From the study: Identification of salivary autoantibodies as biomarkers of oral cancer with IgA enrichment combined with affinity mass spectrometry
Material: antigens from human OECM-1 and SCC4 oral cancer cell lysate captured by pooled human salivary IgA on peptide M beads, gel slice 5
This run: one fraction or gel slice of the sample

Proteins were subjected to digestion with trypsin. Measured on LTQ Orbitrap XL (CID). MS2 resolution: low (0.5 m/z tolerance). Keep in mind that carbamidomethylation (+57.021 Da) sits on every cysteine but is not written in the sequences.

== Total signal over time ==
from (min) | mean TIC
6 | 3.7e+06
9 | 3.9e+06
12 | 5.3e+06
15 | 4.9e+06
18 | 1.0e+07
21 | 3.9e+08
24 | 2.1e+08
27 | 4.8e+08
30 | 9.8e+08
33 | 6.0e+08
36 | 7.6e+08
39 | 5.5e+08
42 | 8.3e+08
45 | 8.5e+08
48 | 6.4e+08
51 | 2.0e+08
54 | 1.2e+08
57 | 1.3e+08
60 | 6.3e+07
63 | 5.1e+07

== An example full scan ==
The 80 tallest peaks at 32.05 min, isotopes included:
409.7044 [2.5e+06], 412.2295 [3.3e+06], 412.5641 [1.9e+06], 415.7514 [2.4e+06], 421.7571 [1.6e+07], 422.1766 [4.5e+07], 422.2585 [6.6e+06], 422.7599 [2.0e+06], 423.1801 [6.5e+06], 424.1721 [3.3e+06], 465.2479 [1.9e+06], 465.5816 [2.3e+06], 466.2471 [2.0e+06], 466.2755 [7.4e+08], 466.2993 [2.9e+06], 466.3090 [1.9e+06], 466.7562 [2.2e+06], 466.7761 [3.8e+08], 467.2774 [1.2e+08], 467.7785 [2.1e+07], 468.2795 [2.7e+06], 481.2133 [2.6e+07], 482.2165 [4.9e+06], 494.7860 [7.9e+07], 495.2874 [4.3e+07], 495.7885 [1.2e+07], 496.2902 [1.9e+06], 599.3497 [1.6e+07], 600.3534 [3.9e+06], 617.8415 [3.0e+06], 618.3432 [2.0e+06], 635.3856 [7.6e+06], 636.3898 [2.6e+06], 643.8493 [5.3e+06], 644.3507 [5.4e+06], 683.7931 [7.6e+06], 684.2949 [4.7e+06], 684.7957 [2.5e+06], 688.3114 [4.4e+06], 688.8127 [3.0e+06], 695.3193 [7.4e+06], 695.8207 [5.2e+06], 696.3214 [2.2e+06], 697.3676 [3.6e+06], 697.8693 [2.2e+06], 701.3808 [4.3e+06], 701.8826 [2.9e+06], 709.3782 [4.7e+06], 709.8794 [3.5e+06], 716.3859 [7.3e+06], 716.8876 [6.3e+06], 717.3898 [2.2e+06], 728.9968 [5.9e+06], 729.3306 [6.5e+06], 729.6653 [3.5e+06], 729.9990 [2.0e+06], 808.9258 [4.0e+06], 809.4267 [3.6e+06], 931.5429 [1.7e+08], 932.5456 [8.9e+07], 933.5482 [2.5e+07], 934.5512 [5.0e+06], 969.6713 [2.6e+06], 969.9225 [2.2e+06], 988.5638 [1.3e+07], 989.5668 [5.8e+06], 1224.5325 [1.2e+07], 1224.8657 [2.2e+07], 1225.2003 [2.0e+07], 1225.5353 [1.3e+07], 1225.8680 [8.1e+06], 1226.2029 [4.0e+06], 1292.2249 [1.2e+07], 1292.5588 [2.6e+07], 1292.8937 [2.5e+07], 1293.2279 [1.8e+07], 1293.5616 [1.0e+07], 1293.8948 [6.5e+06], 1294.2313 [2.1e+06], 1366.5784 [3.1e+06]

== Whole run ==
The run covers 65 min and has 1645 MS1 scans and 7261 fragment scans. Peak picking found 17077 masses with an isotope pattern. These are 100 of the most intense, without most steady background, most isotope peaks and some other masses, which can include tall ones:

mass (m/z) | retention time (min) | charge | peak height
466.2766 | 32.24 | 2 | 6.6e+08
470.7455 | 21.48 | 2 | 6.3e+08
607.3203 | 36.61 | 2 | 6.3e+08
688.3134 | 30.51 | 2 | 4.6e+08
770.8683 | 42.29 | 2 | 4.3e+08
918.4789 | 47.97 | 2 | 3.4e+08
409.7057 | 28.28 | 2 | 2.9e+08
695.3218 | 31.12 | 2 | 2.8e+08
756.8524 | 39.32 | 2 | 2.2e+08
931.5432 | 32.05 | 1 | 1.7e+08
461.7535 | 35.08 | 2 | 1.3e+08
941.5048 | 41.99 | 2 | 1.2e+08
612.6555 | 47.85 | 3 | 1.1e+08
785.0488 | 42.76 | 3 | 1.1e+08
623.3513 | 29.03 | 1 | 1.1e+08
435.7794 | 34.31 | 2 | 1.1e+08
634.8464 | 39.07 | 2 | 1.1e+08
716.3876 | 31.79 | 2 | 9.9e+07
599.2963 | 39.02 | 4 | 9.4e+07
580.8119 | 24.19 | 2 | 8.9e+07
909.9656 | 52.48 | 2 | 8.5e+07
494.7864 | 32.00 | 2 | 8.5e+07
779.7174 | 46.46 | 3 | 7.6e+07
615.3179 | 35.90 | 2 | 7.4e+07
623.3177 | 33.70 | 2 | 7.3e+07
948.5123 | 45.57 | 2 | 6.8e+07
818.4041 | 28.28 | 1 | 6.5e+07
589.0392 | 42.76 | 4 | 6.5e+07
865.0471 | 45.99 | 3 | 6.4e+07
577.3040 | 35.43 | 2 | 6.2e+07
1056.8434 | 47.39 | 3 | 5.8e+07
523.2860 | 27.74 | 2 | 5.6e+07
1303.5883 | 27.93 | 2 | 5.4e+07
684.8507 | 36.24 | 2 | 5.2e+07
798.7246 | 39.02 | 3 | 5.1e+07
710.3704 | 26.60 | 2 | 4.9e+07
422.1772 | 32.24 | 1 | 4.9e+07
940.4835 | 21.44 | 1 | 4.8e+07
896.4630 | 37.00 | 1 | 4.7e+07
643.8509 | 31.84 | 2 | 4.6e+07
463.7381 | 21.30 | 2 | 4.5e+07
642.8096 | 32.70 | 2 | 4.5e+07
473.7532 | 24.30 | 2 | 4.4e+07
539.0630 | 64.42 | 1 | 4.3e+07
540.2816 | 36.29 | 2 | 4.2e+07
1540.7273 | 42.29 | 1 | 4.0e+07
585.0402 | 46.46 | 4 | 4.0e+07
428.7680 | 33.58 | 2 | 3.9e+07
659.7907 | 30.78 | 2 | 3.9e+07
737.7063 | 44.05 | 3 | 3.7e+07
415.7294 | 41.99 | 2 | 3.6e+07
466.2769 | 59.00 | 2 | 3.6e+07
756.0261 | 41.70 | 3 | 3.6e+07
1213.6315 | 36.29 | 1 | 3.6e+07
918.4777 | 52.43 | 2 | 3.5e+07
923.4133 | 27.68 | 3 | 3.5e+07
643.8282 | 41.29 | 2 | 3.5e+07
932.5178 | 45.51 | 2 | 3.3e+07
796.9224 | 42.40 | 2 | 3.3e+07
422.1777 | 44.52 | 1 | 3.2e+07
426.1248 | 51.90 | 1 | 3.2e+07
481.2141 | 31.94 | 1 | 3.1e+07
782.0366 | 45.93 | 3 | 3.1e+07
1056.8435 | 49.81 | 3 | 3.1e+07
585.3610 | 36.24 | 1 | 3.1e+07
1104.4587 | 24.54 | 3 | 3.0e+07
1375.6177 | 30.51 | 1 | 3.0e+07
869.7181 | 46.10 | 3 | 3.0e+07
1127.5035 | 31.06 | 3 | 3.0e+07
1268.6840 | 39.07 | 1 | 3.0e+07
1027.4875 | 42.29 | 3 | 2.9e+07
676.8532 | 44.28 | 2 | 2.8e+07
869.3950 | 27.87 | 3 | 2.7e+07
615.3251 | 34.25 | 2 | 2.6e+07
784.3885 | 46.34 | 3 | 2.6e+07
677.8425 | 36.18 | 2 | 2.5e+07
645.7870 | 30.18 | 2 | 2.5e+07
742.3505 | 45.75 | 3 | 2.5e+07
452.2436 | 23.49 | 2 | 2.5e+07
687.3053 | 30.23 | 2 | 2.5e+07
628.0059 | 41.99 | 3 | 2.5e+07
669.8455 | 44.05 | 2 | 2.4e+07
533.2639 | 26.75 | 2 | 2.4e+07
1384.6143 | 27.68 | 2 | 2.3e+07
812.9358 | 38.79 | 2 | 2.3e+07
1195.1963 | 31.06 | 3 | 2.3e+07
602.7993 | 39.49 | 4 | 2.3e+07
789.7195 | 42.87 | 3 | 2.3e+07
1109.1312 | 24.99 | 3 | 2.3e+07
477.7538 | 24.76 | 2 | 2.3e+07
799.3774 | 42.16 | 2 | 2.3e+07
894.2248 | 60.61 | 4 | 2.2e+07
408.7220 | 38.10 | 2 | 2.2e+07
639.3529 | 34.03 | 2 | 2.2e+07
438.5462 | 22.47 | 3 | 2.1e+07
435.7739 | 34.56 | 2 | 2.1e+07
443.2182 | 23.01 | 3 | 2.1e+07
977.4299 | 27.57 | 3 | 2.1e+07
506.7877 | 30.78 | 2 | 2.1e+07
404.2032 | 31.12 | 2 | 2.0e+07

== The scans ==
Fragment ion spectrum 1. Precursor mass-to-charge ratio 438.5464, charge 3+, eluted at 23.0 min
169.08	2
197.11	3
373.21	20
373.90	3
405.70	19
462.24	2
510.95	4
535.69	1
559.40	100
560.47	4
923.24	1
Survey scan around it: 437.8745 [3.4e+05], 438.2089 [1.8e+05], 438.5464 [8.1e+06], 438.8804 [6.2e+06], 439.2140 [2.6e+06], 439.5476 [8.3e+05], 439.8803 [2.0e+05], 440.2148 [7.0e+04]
Candidate: VPPPPPCCHPR - 90%
Source protein: Immunoglobulin alpha-2 heavy chain (P0DOX2) (or a close relative)
Identified fragments:
169.08	a2
197.11	b2
373.21	b7++ or b4-H2O
405.70	y10+++
462.24	y7++
510.95	y8++
559.40	y9++
923.24	y7

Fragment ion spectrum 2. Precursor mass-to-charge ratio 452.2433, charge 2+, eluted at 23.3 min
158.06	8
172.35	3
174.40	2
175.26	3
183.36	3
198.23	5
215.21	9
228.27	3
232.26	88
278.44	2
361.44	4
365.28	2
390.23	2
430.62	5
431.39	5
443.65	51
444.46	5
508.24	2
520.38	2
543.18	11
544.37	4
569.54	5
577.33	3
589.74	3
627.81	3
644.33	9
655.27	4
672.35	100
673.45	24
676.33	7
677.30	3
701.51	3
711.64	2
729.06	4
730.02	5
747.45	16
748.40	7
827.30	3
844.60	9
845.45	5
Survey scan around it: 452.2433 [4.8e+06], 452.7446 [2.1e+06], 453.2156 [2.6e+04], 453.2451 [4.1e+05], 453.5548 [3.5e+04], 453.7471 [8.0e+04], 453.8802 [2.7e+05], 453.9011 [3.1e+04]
Candidate: RAPAFEGR - 99%
Source protein: Polymeric immunoglobulin receptor (PIGR, P01833)
Identified fragments:
158.06	y1-NH3
175.26	y1
215.21	y2-NH3
228.27	b2
232.26	y2
443.65	p-H2O++
508.24	y4
543.18	b5
544.37	b5 iso1
644.33	a6
655.27	b6-NH3
672.35	b6
673.45	b6 iso1
676.33	y6
677.30	y6 iso1
747.45	y7
748.40	y7 iso1

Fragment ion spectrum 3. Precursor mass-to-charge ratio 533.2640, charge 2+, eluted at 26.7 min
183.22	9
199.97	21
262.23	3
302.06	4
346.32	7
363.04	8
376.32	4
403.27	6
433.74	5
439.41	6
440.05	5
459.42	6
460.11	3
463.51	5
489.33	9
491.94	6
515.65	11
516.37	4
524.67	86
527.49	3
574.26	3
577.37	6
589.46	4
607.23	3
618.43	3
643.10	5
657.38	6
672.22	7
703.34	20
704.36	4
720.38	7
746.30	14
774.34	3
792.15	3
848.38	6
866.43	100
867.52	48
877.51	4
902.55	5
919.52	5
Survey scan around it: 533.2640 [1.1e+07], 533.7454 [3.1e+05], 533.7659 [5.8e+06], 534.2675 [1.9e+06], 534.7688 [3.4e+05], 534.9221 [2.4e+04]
Candidate: AQYEDIAQK - 99%
Source protein: Keratin, type II cytoskeletal 1 (KRT1, P04264) (or a close relative), a common contaminant
Identified fragments:
183.22	b2-NH3
199.97	b2
363.04	b3
433.74	y7++
459.42	y4
524.67	p-H2O++
574.26	y5
607.23	b5
703.34	y6
704.36	y6 iso1
720.38	b6
774.34	b7-NH3
848.38	y7-H2O
866.43	y7
867.52	y7 iso1
919.52	b8

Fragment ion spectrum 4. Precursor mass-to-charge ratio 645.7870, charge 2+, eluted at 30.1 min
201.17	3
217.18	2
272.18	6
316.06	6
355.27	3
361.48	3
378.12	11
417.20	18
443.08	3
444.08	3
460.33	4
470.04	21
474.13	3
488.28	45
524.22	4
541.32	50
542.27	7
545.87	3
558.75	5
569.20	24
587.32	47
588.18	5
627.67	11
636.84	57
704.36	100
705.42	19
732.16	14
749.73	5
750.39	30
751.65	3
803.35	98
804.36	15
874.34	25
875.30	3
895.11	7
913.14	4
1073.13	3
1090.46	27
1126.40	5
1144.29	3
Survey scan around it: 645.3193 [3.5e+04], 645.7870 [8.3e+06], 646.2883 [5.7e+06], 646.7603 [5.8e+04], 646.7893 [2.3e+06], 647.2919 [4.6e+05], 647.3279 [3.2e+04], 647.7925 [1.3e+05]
Candidate: AEDTAVYYCAK - 99%
Source protein: Immunoglobulin heavy variable 3-30-5 (IGHV3-30-5, P0DP03) (or a close relative)
Identified fragments:
316.06	b3
378.12	y3
417.20	b4
460.33	a5
470.04	b5-H2O
488.28	b5 or y8++
524.22	y4-NH3
541.32	y4
542.27	y4 iso1
545.87	y9++
569.20	b6-H2O
587.32	b6
588.18	b6 iso1
636.84	p-H2O++
704.36	y5
705.42	y5 iso1
732.16	b7-H2O
750.39	b7
803.35	y6
804.36	y6 iso1
874.34	y7
875.30	y7 iso1
1090.46	y9
1126.40	b10-H2O
1144.29	b10

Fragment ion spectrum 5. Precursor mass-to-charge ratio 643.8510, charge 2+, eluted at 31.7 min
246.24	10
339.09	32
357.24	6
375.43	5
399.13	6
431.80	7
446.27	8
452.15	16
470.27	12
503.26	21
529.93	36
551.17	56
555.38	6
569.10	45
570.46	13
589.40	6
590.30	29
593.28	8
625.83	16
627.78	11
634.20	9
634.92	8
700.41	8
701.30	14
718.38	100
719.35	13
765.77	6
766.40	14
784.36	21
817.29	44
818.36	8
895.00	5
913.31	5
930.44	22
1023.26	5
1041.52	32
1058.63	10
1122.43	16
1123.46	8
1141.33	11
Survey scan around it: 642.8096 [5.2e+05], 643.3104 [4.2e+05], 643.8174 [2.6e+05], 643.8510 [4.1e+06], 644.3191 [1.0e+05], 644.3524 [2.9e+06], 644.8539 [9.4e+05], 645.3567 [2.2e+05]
Candidate: EVQLVQSGAEVK - 99%
Source protein: Immunoglobulin heavy variable 5-51 (IGHV5-51, A0A0C4DH38) (or a close relative)
Identified fragments:
246.24	y2
339.09	b3-H2O
446.27	y4
452.15	b4-H2O
470.27	b4
503.26	y5
529.93	y10++
551.17	b5-H2O
570.46	y11-H2O++
590.30	y6
634.92	p-H2O++
700.41	y7-H2O
701.30	y7-NH3
718.38	y7
719.35	y7 iso1
766.40	b7-H2O
784.36	b7
817.29	y8
818.36	y8 iso1
930.44	y9
1041.52	b10
1058.63	y10

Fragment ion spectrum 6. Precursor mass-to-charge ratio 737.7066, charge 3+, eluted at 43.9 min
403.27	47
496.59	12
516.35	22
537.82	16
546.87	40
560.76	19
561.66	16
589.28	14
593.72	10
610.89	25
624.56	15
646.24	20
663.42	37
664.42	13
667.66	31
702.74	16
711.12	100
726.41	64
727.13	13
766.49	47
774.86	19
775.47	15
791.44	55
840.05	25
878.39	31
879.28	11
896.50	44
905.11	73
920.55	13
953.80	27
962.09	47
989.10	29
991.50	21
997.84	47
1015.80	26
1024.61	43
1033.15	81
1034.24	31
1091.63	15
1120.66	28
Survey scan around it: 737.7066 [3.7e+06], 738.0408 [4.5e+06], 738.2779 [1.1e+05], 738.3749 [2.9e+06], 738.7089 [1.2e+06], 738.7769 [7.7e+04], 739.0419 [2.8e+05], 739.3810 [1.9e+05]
Candidate: LGEHNIDVLEGNEQFINAAK - 99%
Source protein: Trypsin (P00761, Sus scrofa), a common contaminant
Identified fragments:
403.27	y4
496.59	b9++
516.35	y5
560.76	b10++
589.28	b11++
610.89	y11++
646.24	b12++ or b6-H2O
663.42	y6
667.66	y12++
711.12	b13++
774.86	b14++ or y14++
791.44	y7
878.39	b8
879.28	b8 iso1
905.11	b16++
920.55	y8
962.09	b17++
991.50	b9
997.84	b18++
1033.15	b19++
1091.63	y10
1120.66	b10

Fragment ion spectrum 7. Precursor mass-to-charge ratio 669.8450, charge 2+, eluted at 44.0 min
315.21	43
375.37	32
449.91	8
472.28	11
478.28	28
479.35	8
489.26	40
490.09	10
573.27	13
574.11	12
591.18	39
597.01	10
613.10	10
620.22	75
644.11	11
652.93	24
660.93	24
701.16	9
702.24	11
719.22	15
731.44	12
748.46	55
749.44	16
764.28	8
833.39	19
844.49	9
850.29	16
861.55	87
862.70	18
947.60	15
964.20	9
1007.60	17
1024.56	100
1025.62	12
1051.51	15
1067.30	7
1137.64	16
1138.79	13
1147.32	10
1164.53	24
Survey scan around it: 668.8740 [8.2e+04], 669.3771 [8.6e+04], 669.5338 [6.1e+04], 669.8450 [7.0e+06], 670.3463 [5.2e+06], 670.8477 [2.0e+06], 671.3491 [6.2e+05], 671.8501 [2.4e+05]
Candidate: NSLYLQMNSLR - 75%; NTVYLQMNSLR - 25%
The evidence is split between these peptides.
Source protein: Immunoglobulin heavy variable 3-7 (IGHV3-7, P01780) (or a close relative), if the peptide is right
Identified fragments for the first candidate:
315.21	b3
375.37	y3
472.28	y4-NH3
478.28	b4
479.35	b4 iso1
489.26	y4
490.09	y4 iso1
573.27	b5-H2O
591.18	b5
613.10	y10++
620.22	y5
660.93	p-H2O++
702.24	b6-NH3
719.22	b6
731.44	y6-NH3
748.46	y6
749.44	y6 iso1
833.39	b7-NH3
844.49	y7-NH3
850.29	b7
861.55	y7
862.70	y7 iso1
947.60	b8-NH3
1007.60	y8-NH3
1024.56	y8
1025.62	y8 iso1
1051.51	b9
1137.64	y9
1138.79	y9 iso1
1164.53	b10

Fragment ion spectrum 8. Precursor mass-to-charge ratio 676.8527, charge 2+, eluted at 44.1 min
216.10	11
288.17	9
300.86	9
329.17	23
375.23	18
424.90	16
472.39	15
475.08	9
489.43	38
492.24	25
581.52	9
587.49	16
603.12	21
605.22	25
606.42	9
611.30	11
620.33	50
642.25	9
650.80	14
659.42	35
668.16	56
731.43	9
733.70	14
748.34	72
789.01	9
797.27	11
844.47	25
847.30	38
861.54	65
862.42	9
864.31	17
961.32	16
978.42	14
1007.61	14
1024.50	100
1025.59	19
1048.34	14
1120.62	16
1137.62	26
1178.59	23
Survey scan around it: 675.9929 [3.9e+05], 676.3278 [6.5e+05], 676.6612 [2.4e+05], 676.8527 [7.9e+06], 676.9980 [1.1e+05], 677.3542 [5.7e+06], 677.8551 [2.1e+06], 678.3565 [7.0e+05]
Candidate: NTLYLQMNSLR - 99%
Source protein: Immunoglobulin heavy variable 3-30-3 (IGHV3-30-3, P0DP02) (or a close relative)
Identified fragments:
216.10	b2
288.17	y2
329.17	b3
375.23	y3
475.08	b4-NH3
489.43	y4
492.24	b4
605.22	b5
620.33	y5
668.16	p-H2O++
731.43	y6-NH3
748.34	y6
844.47	y7-NH3
861.54	y7
862.42	y7 iso1
864.31	b7
978.42	b8
1024.50	y8
1025.59	y8 iso1
1120.62	y9-NH3
1137.62	y9
1178.59	b10

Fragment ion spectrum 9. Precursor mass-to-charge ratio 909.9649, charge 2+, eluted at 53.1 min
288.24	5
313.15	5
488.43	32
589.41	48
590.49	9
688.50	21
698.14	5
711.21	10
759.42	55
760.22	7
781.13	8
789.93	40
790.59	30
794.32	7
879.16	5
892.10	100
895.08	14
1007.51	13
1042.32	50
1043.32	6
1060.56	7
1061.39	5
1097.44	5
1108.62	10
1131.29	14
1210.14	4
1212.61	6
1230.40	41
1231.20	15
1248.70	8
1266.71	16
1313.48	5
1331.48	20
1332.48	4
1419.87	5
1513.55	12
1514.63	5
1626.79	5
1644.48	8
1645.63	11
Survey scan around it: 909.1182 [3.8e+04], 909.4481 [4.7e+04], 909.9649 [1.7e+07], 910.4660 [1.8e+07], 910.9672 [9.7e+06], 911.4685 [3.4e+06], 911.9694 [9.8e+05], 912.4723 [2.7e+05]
Candidate: [-17.0265]-QEPSQGTTTFAVTSILR - 99%
Source protein: Immunoglobulin heavy constant alpha 1 (IGHA1, P01876)
Identified fragments:
288.24	y2
488.43	y4
589.41	y5
590.49	y5 iso1
688.50	y6
698.14	y13++
711.21	b7
759.42	y7
760.22	y7 iso1
781.13	y15-H2O++
789.93	y15++
794.32	b8-H2O
1007.51	y9
1042.32	b10-H2O
1060.56	b10
1061.39	b10 iso1
1108.62	y10
1131.29	b11
1212.61	b12-H2O
1230.40	b12
1248.70	y12-H2O
1266.71	y12
1313.48	b13-H2O
1331.48	b13
1332.48	b13 iso1
1513.55	b15-H2O
1626.79	b16-H2O
1644.48	b16

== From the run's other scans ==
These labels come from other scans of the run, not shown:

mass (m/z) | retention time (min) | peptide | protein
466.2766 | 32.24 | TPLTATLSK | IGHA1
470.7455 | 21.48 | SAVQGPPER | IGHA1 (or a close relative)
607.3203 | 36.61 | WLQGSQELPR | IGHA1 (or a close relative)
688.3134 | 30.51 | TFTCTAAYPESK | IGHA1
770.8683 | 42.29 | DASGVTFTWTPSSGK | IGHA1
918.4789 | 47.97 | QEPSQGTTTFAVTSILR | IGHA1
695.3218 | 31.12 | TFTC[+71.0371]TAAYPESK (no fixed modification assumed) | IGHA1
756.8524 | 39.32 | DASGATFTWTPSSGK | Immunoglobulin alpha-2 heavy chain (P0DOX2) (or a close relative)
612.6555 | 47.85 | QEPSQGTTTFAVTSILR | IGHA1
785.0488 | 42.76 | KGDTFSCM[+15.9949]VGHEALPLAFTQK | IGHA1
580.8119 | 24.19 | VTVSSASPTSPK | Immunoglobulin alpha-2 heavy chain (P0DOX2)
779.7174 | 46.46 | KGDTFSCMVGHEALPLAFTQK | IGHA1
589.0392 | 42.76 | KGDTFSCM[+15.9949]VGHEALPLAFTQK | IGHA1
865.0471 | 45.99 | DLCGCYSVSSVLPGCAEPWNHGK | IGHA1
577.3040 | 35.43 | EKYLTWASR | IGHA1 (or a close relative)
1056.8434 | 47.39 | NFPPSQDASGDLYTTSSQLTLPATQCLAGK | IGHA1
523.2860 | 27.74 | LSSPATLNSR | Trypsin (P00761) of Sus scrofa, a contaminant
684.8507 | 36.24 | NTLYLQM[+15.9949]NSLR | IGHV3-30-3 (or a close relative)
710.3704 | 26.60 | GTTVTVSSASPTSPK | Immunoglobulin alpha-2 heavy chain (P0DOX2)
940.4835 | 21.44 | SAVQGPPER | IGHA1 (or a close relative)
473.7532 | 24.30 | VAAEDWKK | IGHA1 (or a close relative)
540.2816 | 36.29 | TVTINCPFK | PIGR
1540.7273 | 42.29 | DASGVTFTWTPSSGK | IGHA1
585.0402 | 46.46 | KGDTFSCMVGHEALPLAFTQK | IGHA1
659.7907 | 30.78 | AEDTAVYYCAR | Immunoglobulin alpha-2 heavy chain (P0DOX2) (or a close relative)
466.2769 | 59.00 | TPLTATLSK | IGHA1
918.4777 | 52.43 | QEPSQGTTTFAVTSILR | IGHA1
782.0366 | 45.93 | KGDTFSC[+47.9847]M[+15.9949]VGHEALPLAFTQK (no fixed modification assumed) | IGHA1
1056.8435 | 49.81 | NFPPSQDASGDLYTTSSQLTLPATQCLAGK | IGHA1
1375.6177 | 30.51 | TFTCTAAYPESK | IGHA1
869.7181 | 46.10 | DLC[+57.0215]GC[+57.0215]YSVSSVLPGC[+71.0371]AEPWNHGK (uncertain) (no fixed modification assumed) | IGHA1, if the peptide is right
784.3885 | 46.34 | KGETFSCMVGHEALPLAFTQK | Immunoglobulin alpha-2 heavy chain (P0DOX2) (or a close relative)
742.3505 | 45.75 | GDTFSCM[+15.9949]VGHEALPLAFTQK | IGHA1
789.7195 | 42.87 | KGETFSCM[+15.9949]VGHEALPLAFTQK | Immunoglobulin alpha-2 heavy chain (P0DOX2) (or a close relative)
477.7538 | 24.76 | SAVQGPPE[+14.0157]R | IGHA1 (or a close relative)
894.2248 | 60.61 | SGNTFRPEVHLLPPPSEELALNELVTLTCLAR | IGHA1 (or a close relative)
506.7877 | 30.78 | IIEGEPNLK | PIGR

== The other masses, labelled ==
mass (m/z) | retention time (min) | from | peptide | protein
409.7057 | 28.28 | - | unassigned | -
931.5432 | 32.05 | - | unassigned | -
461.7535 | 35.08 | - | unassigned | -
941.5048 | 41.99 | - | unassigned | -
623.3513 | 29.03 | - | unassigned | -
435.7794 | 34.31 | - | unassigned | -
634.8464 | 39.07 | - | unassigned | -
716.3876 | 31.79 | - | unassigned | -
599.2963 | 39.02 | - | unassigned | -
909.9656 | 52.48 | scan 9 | [-17.0265]-QEPSQGTTTFAVTSILR | IGHA1
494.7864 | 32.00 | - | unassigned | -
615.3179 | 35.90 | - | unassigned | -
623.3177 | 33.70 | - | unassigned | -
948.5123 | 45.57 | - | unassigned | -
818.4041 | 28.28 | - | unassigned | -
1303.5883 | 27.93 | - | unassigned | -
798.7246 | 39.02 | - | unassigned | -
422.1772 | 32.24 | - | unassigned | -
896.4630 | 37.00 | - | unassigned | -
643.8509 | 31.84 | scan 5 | EVQLVQSGAEVK | IGHV5-51 (or a close relative)
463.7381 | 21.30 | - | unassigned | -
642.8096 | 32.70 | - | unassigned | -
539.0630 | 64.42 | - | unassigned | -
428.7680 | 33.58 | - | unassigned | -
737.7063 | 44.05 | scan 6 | LGEHNIDVLEGNEQFINAAK | Trypsin (P00761) of Sus scrofa, a contaminant
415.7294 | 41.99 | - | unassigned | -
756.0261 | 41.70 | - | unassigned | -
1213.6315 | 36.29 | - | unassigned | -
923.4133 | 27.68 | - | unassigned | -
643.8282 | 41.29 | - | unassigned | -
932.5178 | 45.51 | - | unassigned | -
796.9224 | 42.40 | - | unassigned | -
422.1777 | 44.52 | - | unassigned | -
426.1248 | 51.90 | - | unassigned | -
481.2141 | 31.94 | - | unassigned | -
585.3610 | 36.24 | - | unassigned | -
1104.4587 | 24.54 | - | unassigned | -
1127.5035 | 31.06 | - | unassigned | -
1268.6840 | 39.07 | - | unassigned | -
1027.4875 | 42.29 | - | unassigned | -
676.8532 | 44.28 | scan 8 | NTLYLQMNSLR | IGHV3-30-3 (or a close relative)
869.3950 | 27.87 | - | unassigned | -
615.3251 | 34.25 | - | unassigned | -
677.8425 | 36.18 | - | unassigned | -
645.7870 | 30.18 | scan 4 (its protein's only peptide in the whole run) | AEDTAVYYCAK | IGHV3-30-5 (or a close relative) (rests on one peptide)
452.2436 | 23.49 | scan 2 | RAPAFEGR | PIGR
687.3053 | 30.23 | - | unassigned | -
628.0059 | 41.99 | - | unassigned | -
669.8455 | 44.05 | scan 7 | NSLYLQMNSLR (uncertain) | IGHV3-7 (or a close relative), if the peptide is right
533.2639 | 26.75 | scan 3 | AQYEDIAQK | KRT1 (or a close relative), a contaminant
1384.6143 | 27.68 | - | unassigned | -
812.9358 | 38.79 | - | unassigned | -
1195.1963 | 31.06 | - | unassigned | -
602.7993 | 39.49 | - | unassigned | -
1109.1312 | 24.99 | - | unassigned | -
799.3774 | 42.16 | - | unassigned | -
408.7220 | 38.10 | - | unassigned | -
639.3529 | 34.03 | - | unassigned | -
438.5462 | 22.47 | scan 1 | VPPPPPCCHPR | Immunoglobulin alpha-2 heavy chain (P0DOX2) (or a close relative)
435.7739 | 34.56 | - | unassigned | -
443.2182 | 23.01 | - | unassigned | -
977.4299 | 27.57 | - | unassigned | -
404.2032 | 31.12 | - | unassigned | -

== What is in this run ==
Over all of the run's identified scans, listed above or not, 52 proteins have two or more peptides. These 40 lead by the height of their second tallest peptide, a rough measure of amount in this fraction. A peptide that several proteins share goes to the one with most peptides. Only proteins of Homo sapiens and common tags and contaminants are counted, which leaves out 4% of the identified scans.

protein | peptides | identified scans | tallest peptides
Immunoglobulin heavy constant alpha 1 (IGHA1, P01876) | 36 | 758 | 6.6e+08 6.3e+08 6.3e+08
Immunoglobulin alpha-2 heavy chain (P0DOX2) | 20 | 142 | 2.2e+08 8.9e+07 4.9e+07
Trypsin (P00761, Sus scrofa), a common contaminant | 5 | 31 | 1.2e+08 5.6e+07 3.7e+07
Polymeric immunoglobulin receptor (PIGR, P01833) | 33 | 139 | 4.2e+07 2.5e+07 2.1e+07
Keratin, type II cytoskeletal 1 (KRT1, P04264), a common contaminant | 41 | 102 | 2.4e+07 2.0e+07 1.8e+07
Immunoglobulin heavy variable 3-7 (IGHV3-7, P01780) | 5 | 11 | 2.5e+07 1.9e+07 1.5e+07
Keratin, type I cytoskeletal 10 (KRT10, P13645), a common contaminant | 27 | 63 | 1.2e+07 1.1e+07 9.2e+06
Immunoglobulin heavy variable 3-30-3 (IGHV3-30-3, P0DP02) (or a close relative) | 5 | 13 | 5.2e+07 1.1e+07 7.5e+05
Keratin, type I cytoskeletal 9 (KRT9, P35527), a common contaminant | 14 | 35 | 9.4e+06 8.6e+06 5.1e+06
Albumin (ALB, P02768) | 30 | 81 | 1.3e+07 8.5e+06 5.9e+06
Keratin, type II cytoskeletal 2 epidermal (KRT2, P35908), a common contaminant | 26 | 60 | 7.8e+06 6.9e+06 5.4e+06
Immunoglobulin heavy variable 4-34 (IGHV4-34, P06331) (or a close relative) | 6 | 20 | 2.0e+07 6.7e+06 5.7e+06
Hemoglobin subunit beta (HBB, P68871) | 10 | 22 | 6.2e+06 5.0e+06 3.7e+06
Actin, cytoplasmic 2 (ACTG1, P63261) (or a close relative) | 10 | 23 | 5.3e+06 4.1e+06 2.2e+06
Immunoglobulin heavy variable 3-64D (IGHV3-64D, A0A0J9YX35) | 3 | 10 | 6.2e+06 4.1e+06 0
Immunoglobulin delta heavy chain (P0DOX3) | 2 | 3 | 3.7e+06 3.4e+06
Hemoglobin subunit alpha (HBA1, P69905) | 6 | 13 | 3.4e+06 2.9e+06 2.6e+06
Immunoglobulin heavy variable 3-49 (IGHV3-49, A0A0A0MS15) | 3 | 15 | 1.0e+07 2.3e+06 1.8e+06
BPI fold-containing family B member 1 (BPIFB1, Q8TDL5) | 14 | 28 | 3.2e+06 2.1e+06 1.1e+06
BPI fold-containing family B member 2 (BPIFB2, Q8N4F0) | 6 | 15 | 3.7e+06 2.0e+06 1.9e+06
Immunoglobulin heavy variable 3-15 (IGHV3-15, A0A0B4J1V0) | 5 | 20 | 2.9e+06 1.8e+06 1.2e+06
Immunoglobulin heavy variable 5-51 (IGHV5-51, A0A0C4DH38) | 7 | 16 | 4.6e+07 1.7e+06 1.2e+06
Alpha-S1-casein (CSN1S1, P02662, Bos taurus), a common contaminant | 4 | 9 | 3.1e+06 1.6e+06 1.4e+06
Pyruvate kinase PKM (PKM, P14618) | 8 | 15 | 1.7e+06 1.4e+06 8.3e+05
Immunoglobulin gamma-1 heavy chain (P0DOX5) | 7 | 13 | 7.0e+06 1.4e+06 1.3e+06
Immunoglobulin heavy variable 1-18 (IGHV1-18, A0A0C4DH31) | 5 | 7 | 1.4e+07 1.4e+06 9.4e+05
Myeloperoxidase (MPO, P05164) | 5 | 7 | 1.5e+06 1.1e+06 8.7e+05
Alpha-1-antitrypsin (SERPINA1, P01009) | 5 | 8 | 9.4e+05 9.3e+05 3.6e+05
Immunoglobulin lambda-1 light chain (P0DOX8) (or a close relative) | 2 | 8 | 1.1e+06 8.8e+05
Immunoglobulin heavy variable 1-46 (IGHV1-46, P01743) | 2 | 10 | 9.6e+06 8.3e+05
Keratin, type II cytoskeletal 5 (KRT5, P13647), a common contaminant | 4 | 6 | 1.2e+06 8.1e+05 7.9e+05
Immunoglobulin kappa light chain (P0DOX7) (or a close relative) | 4 | 14 | 8.0e+05 7.4e+05 3.6e+05
Transketolase (TKT, P29401) | 9 | 16 | 1.1e+06 7.3e+05 6.8e+05
Complement C3 (C3, P01024) | 6 | 12 | 9.3e+05 7.1e+05 6.0e+05
Keratin, type I cytoskeletal 14 (KRT14, P02533), a common contaminant | 3 | 5 | 1.0e+06 6.5e+05 3.5e+05
Probable non-functional immunoglobulin heavy variable 3-38 (IGHV3-38, A0A0C4DH36) | 2 | 5 | 1.8e+06 6.5e+05
Immunoglobulin epsilon heavy chain (P0DOX4) | 2 | 3 | 6.9e+06 6.1e+05
Immunoglobulin heavy constant gamma 3 (IGHG3, P01860) | 3 | 8 | 9.0e+05 5.2e+05 4.3e+05
Leukotriene A-4 hydrolase (LTA4H, P09960) | 4 | 6 | 1.2e+06 4.8e+05 3.2e+05
Immunoglobulin lambda constant 2 (IGLC2, P0DOY2) (or a close relative) | 2 | 4 | 7.7e+05 4.7e+05